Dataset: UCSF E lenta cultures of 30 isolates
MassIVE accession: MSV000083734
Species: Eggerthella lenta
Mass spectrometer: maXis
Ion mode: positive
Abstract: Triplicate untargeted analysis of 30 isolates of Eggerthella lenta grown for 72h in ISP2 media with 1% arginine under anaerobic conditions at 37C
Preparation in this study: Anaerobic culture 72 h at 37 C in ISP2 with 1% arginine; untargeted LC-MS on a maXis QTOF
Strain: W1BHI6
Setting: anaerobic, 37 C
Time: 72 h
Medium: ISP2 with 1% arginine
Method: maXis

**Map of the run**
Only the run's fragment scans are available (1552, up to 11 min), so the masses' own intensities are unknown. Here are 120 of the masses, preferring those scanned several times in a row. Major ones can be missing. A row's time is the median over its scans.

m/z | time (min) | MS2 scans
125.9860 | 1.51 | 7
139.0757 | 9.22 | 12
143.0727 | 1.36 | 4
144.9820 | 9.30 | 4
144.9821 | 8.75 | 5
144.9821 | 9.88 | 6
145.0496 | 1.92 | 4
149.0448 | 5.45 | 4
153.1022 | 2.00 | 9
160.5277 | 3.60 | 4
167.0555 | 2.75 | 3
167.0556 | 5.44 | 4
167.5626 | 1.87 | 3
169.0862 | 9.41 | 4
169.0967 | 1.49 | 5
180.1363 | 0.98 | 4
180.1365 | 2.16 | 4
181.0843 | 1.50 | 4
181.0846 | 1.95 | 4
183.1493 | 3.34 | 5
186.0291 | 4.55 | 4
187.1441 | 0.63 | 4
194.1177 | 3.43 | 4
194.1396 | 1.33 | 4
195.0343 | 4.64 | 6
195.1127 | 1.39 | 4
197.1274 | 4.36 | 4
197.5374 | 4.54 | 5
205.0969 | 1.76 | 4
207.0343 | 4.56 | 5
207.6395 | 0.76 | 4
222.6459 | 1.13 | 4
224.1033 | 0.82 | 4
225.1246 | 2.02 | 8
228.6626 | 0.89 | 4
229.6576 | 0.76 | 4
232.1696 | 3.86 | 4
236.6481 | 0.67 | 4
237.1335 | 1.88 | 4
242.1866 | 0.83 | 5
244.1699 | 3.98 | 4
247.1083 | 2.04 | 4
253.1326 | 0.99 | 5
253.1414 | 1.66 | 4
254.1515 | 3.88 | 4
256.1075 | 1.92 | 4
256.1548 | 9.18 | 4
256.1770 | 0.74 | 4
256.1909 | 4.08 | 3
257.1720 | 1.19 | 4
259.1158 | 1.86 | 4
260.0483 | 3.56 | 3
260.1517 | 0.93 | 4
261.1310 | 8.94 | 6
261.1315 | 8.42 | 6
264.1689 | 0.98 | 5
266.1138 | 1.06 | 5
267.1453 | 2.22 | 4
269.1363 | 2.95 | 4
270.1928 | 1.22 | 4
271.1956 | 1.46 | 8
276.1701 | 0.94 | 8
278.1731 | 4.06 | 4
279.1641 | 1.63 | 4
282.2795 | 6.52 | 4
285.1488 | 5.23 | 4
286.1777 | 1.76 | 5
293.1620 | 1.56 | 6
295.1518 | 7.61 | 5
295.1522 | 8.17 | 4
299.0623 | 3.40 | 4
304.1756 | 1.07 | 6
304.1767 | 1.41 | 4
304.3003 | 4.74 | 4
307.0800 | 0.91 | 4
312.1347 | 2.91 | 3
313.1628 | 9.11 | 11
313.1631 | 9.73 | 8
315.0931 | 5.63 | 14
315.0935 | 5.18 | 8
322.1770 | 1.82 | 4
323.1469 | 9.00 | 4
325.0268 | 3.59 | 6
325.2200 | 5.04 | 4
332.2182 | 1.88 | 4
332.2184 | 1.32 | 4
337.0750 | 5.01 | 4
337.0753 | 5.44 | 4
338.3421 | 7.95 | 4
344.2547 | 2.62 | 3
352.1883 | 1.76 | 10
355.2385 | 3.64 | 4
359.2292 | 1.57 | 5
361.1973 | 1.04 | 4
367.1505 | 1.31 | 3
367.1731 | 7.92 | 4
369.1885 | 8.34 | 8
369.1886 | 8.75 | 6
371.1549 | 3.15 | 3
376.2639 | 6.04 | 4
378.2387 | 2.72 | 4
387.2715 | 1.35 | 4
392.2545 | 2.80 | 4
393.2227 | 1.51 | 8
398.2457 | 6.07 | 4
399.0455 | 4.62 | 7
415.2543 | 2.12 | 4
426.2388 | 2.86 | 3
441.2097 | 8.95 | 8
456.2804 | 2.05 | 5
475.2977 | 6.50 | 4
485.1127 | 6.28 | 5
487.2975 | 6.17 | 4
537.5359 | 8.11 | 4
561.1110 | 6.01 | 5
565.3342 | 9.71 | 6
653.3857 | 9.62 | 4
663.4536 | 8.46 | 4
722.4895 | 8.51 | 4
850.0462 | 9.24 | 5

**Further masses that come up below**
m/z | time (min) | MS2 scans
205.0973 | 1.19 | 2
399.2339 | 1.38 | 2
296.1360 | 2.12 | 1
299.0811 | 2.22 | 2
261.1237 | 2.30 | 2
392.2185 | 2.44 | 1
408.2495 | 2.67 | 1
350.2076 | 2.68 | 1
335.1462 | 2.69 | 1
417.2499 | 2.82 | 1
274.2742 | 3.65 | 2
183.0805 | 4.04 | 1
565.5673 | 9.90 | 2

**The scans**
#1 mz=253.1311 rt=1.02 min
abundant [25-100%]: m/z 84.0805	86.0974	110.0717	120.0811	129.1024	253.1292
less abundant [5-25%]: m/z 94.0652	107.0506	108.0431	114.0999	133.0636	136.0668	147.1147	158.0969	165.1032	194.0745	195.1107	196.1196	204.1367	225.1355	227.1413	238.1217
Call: Precursor loses CO to 225.1355. C11H17N4O3+; most likely C11H16N4O3 as [M+H]+. No structure assigned. A better scan would help confirm this. Confidence 0.71.

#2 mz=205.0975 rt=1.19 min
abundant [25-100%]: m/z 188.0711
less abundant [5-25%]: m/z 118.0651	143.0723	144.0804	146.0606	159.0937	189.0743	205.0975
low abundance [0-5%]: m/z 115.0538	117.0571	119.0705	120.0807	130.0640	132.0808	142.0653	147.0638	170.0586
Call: Putatively Tryptophan (C11H12N2O2, [M+H]+): NC(Cc1c[nH]c2ccccc12)C(=O)O Could also be O=C(O)CNCc1c[nH]c2ccccc12.

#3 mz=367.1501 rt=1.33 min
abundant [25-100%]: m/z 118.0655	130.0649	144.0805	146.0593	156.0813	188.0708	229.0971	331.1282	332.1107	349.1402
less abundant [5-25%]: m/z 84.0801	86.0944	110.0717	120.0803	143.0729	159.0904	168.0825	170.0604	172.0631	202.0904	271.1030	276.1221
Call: Precursor loses H2O to 349.1402, 2 H2O to 331.1282. Assigned ions: 349.1402 C17H21N2O6+, 229.0971 C13H13N2O2+, 188.0708 C11H10NO2+, 146.0593 C9H8NO+, 144.0805 C10H10N+, 118.0655 C8H8N+. [M+H]+ of C17H22N2O7; probably 1-beta-D-Glucopyranosyl-L-tryptophan, NC(Cc1cn(C2OC(CO)C(O)C(O)C2O)c2ccccc12)C(=O)O or a near isomer. Confidence 0.73.
Structure candidates for C17H22N2O7 [M+H]+, most likely first:
0.11 1-beta-D-Glucopyranosyl-L-tryptophan, NC(Cc1cn(C2OC(CO)C(O)C(O)C2O)c2ccccc12)C(=O)O
0.11 Tryptophan 2-C-mannoside, NC(Cc1c(C2OC(CO)C(O)C(O)C2O)[nH]c2ccccc12)C(=O)O
0.78 none of these

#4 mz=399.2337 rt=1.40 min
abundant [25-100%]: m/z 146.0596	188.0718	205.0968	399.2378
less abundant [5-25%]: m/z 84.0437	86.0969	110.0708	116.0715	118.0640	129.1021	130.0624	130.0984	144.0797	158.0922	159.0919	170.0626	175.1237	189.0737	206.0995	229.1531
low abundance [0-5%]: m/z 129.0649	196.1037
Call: Assigned product ions: 205.0968 C11H13N2O2+, 188.0718 C11H10NO2+, 175.1237 C11H15N2+, 158.0922 C6H12N3O2+, 146.0596 C9H8NO+, 86.0969 C5H12N+. Tentatively Pyroglutamylisoleucylarginine, CCC(C)C(NC(=O)C1CCC(=O)N1)C(=O)NC(CCCN=C(N)N)C(=O)O or a related isomer (C17H30N6O5, [M+H]+). Confidence 0.66.

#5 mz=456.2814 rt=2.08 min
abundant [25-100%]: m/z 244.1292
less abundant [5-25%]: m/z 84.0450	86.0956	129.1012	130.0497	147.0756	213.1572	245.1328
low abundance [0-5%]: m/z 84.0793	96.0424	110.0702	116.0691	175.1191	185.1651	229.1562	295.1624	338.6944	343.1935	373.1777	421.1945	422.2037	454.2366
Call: C21H38N5O6+; most likely C21H37N5O6 as [M+H]+. No structure assigned. Confidence 0.96.

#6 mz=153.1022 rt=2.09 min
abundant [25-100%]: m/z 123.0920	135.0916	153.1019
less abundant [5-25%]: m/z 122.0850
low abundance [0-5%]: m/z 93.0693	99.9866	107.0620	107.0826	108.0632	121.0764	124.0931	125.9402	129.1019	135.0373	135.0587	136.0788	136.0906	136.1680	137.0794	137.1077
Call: Assigned product ions: 135.0916 C8H11N2+, 123.0920 C7H11N2+, 121.0764 C7H9N2+, 93.0693 C7H9+. C8H13N2O+; most likely C8H12N2O as [M+H]+. No structure assigned. Confidence 0.95.

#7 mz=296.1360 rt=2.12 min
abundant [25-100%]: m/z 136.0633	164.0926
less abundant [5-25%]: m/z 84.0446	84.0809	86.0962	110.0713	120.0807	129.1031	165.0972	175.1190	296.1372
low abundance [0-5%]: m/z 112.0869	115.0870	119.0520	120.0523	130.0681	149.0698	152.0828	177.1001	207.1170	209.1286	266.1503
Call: Precursor loses C5H8O4 to 164.0926. [M+H]+ of C12H17N5O4; best candidate, uncertain: N6,N6-Dimethyladenosine, CN(C)c1ncnc2c1ncn2C1OC(CO)C(O)C1O. Confidence 0.62. Likely class: Purine nucleosides.
Structure candidates for C12H17N5O4 [M+H]+, most likely first:
0.62 N6,N6-Dimethyladenosine, CN(C)c1ncnc2c1ncn2C1OC(CO)C(O)C1O
0.38 none of these

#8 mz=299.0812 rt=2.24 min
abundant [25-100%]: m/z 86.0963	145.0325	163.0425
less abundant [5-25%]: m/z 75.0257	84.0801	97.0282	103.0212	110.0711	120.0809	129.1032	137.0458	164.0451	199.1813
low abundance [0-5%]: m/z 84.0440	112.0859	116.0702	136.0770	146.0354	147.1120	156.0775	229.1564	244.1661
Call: C11H14N4O4S, [M+H]+: 5'-Methylthioinosine or an isomer (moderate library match). CSCC1OC(n2cnc3c(=O)nc[nH]c32)C(O)C1O

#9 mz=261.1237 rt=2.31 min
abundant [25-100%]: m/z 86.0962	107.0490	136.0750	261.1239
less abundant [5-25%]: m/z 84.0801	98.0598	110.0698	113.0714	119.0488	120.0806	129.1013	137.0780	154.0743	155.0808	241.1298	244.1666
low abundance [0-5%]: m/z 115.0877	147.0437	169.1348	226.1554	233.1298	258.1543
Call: Precursor loses CO to 233.1298. Tentatively cyclo(tyrosyl-prolyl), O=C1NC(Cc2ccc(O)cc2)C(=O)N2CCCC12 or a related isomer (C14H16N2O3, [M+H]+). Confidence 0.67.

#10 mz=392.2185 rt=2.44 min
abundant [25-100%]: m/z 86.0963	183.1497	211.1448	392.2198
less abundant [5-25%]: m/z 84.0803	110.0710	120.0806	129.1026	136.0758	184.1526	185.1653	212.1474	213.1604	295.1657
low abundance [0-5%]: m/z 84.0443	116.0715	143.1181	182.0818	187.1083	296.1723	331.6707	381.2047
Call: Fragments: 211.1448 C11H19N2O2+, 183.1497 C10H19N2O+, 86.0963 C5H12N+. Tentatively Pro-Leu-Tyr, CC(C)CC(NC(=O)C1CCCN1)C(=O)NC(Cc1ccc(O)cc1)C(=O)O or a related isomer (C20H29N3O5, [M+H]+). Confidence 0.51.
Structure candidates for C20H29N3O5 [M+H]+, most likely first:
0.13 Pro-Leu-Tyr, CC(C)CC(NC(=O)C1CCCN1)C(=O)NC(Cc1ccc(O)cc1)C(=O)O
0.07 Pro-Ile-Tyr, CCC(C)C(NC(=O)C1CCCN1)C(=O)NC(Cc1ccc(O)cc1)C(=O)O
0.80 none of these

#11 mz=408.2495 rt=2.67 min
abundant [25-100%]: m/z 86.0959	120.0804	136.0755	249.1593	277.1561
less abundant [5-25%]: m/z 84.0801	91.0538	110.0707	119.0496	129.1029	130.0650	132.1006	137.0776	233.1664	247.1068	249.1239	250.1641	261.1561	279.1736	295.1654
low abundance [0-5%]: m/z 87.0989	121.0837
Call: Tentatively Tyr-Leu-Ile, CCC(C)C(NC(=O)C(CC(C)C)NC(=O)C(N)Cc1ccc(O)cc1)C(=O)O or a related isomer (C21H33N3O5, [M+H]+). Confidence 0.52.

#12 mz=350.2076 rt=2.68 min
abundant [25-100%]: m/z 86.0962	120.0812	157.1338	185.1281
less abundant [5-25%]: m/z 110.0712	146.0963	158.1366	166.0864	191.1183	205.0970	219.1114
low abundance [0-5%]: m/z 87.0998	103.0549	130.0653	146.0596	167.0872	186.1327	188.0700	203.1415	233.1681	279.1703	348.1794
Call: Tentatively Ala-Leu-Phe, CC(C)CC(NC(=O)C(C)N)C(=O)NC(Cc1ccccc1)C(=O)O or a related isomer (C18H27N3O4, [M+H]+). Confidence 0.53.
Structure candidates for C18H27N3O4 [M+H]+, most likely first:
0.40 Ala-Leu-Phe, CC(C)CC(NC(=O)C(C)N)C(=O)NC(Cc1ccccc1)C(=O)O
0.04 Ala-Ile-Phe, CCC(C)C(NC(=O)C(C)N)C(=O)NC(Cc1ccccc1)C(=O)O
0.03 Ala-Phe-Leu, CC(C)CC(NC(=O)C(Cc1ccccc1)NC(=O)C(C)N)C(=O)O
0.53 none of these

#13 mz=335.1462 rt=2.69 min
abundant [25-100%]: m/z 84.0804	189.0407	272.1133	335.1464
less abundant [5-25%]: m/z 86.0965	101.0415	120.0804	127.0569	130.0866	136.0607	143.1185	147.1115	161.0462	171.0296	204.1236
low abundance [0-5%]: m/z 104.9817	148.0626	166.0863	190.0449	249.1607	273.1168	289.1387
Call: [M+H]+ of C14H26N2O3S2; best candidate, uncertain: Lipoyllysine, NC(CCCCNC(=O)CCCCC1CCSS1)C(=O)O. Confidence 0.57.
Structure candidates for C14H26N2O3S2 [M+H]+, most likely first:
0.57 Lipoyllysine, NC(CCCCNC(=O)CCCCC1CCSS1)C(=O)O
0.43 none of these

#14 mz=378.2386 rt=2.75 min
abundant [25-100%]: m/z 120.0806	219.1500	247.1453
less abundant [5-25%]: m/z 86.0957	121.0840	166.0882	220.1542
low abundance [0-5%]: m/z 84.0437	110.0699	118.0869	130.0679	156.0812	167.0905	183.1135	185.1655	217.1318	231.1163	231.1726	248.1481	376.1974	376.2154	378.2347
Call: Tentatively Phe-Leu-Val, CC(C)CC(NC(=O)C(N)Cc1ccccc1)C(=O)NC(C(=O)O)C(C)C or a related isomer (C20H31N3O4, [M+H]+). Confidence 0.52.

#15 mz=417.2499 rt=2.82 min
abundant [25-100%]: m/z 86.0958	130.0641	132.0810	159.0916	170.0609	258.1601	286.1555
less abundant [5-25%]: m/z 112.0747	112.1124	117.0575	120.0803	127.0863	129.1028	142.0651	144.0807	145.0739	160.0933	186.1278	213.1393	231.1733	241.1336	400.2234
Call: Precursor loses NH3 to 400.2234. Tentatively CCC(C)C(NC(=O)C(NC(=O)C(N)Cc1c[nH]c2ccccc12)C(C)C)C(=O)O or a related isomer (C22H32N4O4, [M+H]+). Confidence 0.52.
Structure candidates for C22H32N4O4 [M+H]+, most likely first:
0.37 CCC(C)C(NC(=O)C(NC(=O)C(N)Cc1c[nH]c2ccccc12)C(C)C)C(=O)O
0.17 CC(C)CC(NC(=O)C(NC(=O)C(N)Cc1c[nH]c2ccccc12)C(C)C)C(=O)O
0.46 none of these

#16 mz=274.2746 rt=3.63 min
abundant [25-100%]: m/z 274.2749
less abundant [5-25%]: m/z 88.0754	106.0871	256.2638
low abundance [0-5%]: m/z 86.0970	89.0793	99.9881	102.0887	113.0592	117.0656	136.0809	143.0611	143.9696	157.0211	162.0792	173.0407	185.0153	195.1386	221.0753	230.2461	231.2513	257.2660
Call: Precursor loses H2O to 256.2638. Assigned product ions: 256.2638 C16H34NO+, 106.0871 C4H12NO2+, 88.0754 C4H10NO+, 86.0970 C5H12N+. Tentatively Lauryldiethanolamine, CCCCCCCCCCCCN(CCO)CCO or a related isomer (C16H35NO2, [M+H]+). Confidence 0.61.

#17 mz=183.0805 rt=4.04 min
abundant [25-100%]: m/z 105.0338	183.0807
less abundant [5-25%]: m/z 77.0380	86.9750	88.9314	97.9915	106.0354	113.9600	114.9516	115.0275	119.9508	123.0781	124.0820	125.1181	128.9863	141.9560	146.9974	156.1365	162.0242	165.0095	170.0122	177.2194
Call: Precursor loses C6H6 to 105.0338. [M+H]+ of C13H10O; best candidate, uncertain: Benzophenone, O=C(c1ccccc1)c1ccccc1. Confidence 0.61.
Structure candidates for C13H10O [M+H]+, most likely first:
0.61 Benzophenone, O=C(c1ccccc1)c1ccccc1
0.39 none of these

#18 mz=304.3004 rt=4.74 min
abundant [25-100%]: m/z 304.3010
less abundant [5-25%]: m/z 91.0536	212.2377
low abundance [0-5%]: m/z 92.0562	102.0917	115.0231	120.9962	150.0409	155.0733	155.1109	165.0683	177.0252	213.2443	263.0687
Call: Benzododecinium, CCCCCCCCCCCC[N+](C)(C)Cc1ccccc1 or a close isomer (C21H38N, [M]+). Confidence 0.93. Likely class: Benzene and substituted derivatives.

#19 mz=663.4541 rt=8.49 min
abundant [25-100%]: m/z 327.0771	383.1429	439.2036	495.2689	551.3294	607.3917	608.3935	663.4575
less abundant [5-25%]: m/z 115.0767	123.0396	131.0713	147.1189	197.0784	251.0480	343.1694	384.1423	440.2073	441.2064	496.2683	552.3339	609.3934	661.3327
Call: Fragments: 607.3917 C38H56O4P+, 439.2036 C26H32O4P+, 327.0771 C18H16O4P+. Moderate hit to Tris(2,4-di-tert-butylphenyl)phosphate, CC(C)(C)c1ccc(OP(=O)(Oc2ccc(C(C)(C)C)cc2C(C)(C)C)Oc2ccc(C(C)(C)C)cc2C(C)(C)C)c(C(C)(C)C)c1; C42H63O4P as [M+H]+. The formula is firmer than the structure.

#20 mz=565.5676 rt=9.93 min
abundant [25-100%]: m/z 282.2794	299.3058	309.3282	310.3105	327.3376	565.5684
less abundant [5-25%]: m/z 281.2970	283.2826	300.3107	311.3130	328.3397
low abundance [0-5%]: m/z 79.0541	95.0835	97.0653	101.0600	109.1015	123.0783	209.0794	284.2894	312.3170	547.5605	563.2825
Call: [M+H]+ of C36H72N2O2; probably N-[2-(hexadecanoylamino)ethyl]octadecanamide, CCCCCCCCCCCCCCCCCC(=O)NCCNC(=O)CCCCCCCCCCCCCCC or a near isomer. Confidence 0.73.

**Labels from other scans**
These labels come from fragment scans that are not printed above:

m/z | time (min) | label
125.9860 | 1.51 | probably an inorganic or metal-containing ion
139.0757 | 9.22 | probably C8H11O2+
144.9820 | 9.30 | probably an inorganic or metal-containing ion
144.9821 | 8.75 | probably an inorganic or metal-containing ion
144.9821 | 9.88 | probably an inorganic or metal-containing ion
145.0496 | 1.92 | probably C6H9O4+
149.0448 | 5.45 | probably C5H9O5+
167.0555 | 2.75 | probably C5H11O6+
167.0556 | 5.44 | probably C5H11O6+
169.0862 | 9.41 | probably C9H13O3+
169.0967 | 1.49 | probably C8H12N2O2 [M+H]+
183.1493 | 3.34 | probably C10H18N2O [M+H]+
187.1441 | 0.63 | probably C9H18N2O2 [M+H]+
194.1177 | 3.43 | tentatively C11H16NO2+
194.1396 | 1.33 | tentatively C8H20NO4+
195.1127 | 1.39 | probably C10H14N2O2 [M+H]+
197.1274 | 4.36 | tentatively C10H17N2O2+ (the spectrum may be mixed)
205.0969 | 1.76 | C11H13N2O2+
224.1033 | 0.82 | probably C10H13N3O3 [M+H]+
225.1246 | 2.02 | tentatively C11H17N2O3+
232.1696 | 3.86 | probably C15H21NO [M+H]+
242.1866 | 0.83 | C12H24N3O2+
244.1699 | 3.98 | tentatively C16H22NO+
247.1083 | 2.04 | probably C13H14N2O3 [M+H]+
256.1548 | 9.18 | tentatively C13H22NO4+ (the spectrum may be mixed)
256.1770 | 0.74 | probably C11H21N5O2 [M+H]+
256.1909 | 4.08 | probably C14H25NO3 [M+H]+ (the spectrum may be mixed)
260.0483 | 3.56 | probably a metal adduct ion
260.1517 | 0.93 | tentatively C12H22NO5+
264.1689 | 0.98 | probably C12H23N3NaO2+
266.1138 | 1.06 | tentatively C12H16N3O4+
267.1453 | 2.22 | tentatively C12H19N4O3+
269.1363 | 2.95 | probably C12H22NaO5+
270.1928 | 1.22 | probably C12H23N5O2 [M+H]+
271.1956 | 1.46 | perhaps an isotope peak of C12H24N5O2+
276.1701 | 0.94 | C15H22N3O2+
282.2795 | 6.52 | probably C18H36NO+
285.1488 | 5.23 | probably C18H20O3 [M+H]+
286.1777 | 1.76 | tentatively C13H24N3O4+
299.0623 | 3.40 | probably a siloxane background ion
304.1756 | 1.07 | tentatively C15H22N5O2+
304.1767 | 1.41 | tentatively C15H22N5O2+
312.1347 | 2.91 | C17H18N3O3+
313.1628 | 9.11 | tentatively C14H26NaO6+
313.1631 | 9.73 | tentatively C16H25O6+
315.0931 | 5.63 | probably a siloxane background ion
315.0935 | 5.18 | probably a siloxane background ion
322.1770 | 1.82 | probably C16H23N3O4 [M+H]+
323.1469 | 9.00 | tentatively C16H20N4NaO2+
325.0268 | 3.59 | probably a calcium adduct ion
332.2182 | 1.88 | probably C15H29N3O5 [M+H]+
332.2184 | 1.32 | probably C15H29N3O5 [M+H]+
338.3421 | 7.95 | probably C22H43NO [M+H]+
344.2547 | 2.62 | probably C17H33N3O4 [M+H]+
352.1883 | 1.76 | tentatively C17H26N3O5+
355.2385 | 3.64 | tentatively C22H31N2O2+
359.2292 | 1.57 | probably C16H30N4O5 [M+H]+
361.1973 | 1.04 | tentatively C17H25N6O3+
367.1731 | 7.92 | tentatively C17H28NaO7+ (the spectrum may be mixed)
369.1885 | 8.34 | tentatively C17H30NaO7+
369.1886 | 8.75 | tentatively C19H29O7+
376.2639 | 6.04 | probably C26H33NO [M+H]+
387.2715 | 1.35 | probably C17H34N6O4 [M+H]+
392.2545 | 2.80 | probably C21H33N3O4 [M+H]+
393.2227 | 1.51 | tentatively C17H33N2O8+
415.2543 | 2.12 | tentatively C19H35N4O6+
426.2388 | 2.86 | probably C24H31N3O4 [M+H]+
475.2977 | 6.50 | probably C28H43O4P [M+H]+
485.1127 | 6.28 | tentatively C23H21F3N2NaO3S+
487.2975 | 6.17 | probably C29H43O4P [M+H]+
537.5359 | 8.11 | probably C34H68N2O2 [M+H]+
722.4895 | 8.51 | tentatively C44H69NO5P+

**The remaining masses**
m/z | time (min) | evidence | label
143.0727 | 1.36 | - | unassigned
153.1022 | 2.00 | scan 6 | probably C8H12N2O [M+H]+
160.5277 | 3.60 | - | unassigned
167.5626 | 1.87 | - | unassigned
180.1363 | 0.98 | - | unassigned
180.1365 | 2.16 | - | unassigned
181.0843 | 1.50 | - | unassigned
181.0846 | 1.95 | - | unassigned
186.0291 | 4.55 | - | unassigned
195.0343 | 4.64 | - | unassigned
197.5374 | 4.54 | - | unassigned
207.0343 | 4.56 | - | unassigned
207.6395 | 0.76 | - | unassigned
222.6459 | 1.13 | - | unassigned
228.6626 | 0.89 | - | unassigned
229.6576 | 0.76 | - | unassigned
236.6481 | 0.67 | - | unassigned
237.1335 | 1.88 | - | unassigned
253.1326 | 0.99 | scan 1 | probably C11H16N4O3 [M+H]+
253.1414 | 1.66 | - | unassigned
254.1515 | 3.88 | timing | probably [M+Na]+ of the molecule that gives 232.1696 (C15H21NO)
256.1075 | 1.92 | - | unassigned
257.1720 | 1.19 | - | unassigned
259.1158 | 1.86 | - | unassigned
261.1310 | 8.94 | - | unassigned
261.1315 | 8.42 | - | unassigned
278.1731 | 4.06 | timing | probably [M+Na]+ of the molecule that gives 256.1909 (C14H25NO3)
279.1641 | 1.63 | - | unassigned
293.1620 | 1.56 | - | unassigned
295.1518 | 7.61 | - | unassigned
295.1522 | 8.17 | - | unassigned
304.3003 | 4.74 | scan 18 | Benzododecinium or an isomer, C21H38N [M]+, usually a lab contaminant
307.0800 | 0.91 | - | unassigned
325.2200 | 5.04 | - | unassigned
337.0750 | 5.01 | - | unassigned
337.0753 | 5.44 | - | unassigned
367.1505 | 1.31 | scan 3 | likely 1-beta-D-Glucopyranosyl-L-tryptophan or an isomer, C17H22N2O7 [M+H]+
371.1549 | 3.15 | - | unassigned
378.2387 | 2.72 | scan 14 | tentatively Phe-Leu-Val or an isomer, C20H31N3O4 [M+H]+
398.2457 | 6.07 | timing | probably [M+Na]+ of the molecule that gives 376.2639 (C26H33NO)
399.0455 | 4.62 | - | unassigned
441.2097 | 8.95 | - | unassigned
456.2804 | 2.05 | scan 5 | probably C21H37N5O6 [M+H]+
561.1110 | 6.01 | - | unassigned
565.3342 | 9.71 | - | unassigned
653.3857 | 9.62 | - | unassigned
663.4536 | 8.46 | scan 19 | tentatively Tris(2,4-di-tert-butylphenyl)phosphate or an isomer, C42H63O4P [M+H]+, usually a lab contaminant
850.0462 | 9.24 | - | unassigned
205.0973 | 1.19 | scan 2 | putatively Tryptophan or an isomer, C11H12N2O2 [M+H]+
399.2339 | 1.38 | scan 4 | tentatively Pyroglutamylisoleucylarginine or an isomer, C17H30N6O5 [M+H]+
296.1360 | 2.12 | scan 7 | tentatively N6,N6-Dimethyladenosine, C12H17N5O4 [M+H]+
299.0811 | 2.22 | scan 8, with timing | tentatively 5'-Methylthioinosine or an isomer, C11H14N4O4S [M+H]+, though it may just be [M+K]+ of the molecule that gives 261.1237 (tentatively cyclo(tyrosyl-prolyl) or an isomer)
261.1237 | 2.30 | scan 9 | tentatively cyclo(tyrosyl-prolyl) or an isomer, C14H16N2O3 [M+H]+
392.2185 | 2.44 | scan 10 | tentatively Pro-Leu-Tyr or an isomer, C20H29N3O5 [M+H]+
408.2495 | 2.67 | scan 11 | tentatively Tyr-Leu-Ile or an isomer, C21H33N3O5 [M+H]+
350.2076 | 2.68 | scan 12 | tentatively Ala-Leu-Phe or an isomer, C18H27N3O4 [M+H]+
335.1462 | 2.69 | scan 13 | tentatively Lipoyllysine, C14H26N2O3S2 [M+H]+
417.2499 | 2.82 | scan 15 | tentatively CCC(C)C(NC(=O)C(NC(=O)C(N)Cc1c[nH]c2ccccc12)C(C)C)C(=O)O or an isomer, C22H32N4O4 [M+H]+
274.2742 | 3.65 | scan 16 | tentatively Lauryldiethanolamine or an isomer, C16H35NO2 [M+H]+, usually a lab contaminant
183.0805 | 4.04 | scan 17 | tentatively Benzophenone, C13H10O [M+H]+, usually a lab contaminant
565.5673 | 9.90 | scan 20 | likely N-[2-(hexadecanoylamino)ethyl]octadecanamide or an isomer, C36H72N2O2 [M+H]+, usually a lab contaminant

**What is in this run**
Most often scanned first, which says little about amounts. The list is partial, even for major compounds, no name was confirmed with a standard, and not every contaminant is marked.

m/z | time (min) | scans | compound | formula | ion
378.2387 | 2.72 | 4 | tentatively Phe-Leu-Val or an isomer | C20H31N3O4 | [M+H]+
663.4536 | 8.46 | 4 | tentatively Tris(2,4-di-tert-butylphenyl)phosphate or an isomer, usually a lab contaminant | C42H63O4P | [M+H]+
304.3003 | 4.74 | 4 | Benzododecinium or an isomer, usually a lab contaminant | C21H38N | [M]+
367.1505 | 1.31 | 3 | likely 1-beta-D-Glucopyranosyl-L-tryptophan or an isomer | C17H22N2O7 | [M+H]+
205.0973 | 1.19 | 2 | putatively Tryptophan or an isomer | C11H12N2O2 | [M+H]+
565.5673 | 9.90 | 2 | likely N-[2-(hexadecanoylamino)ethyl]octadecanamide or an isomer, usually a lab contaminant | C36H72N2O2 | [M+H]+
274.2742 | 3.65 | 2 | tentatively Lauryldiethanolamine or an isomer, usually a lab contaminant | C16H35NO2 | [M+H]+
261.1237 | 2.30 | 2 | tentatively cyclo(tyrosyl-prolyl) or an isomer | C14H16N2O3 | [M+H]+
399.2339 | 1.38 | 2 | tentatively Pyroglutamylisoleucylarginine or an isomer | C17H30N6O5 | [M+H]+
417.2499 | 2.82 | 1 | tentatively CCC(C)C(NC(=O)C(NC(=O)C(N)Cc1c[nH]c2ccccc12)C(C)C)C(=O)O or an isomer | C22H32N4O4 | [M+H]+
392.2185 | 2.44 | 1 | tentatively Pro-Leu-Tyr or an isomer | C20H29N3O5 | [M+H]+
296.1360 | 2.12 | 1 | tentatively N6,N6-Dimethyladenosine | C12H17N5O4 | [M+H]+
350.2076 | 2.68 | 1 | tentatively Ala-Leu-Phe or an isomer | C18H27N3O4 | [M+H]+
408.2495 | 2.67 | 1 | tentatively Tyr-Leu-Ile or an isomer | C21H33N3O5 | [M+H]+
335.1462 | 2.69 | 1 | tentatively Lipoyllysine | C14H26N2O3S2 | [M+H]+
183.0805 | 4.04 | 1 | tentatively Benzophenone, usually a lab contaminant | C13H10O | [M+H]+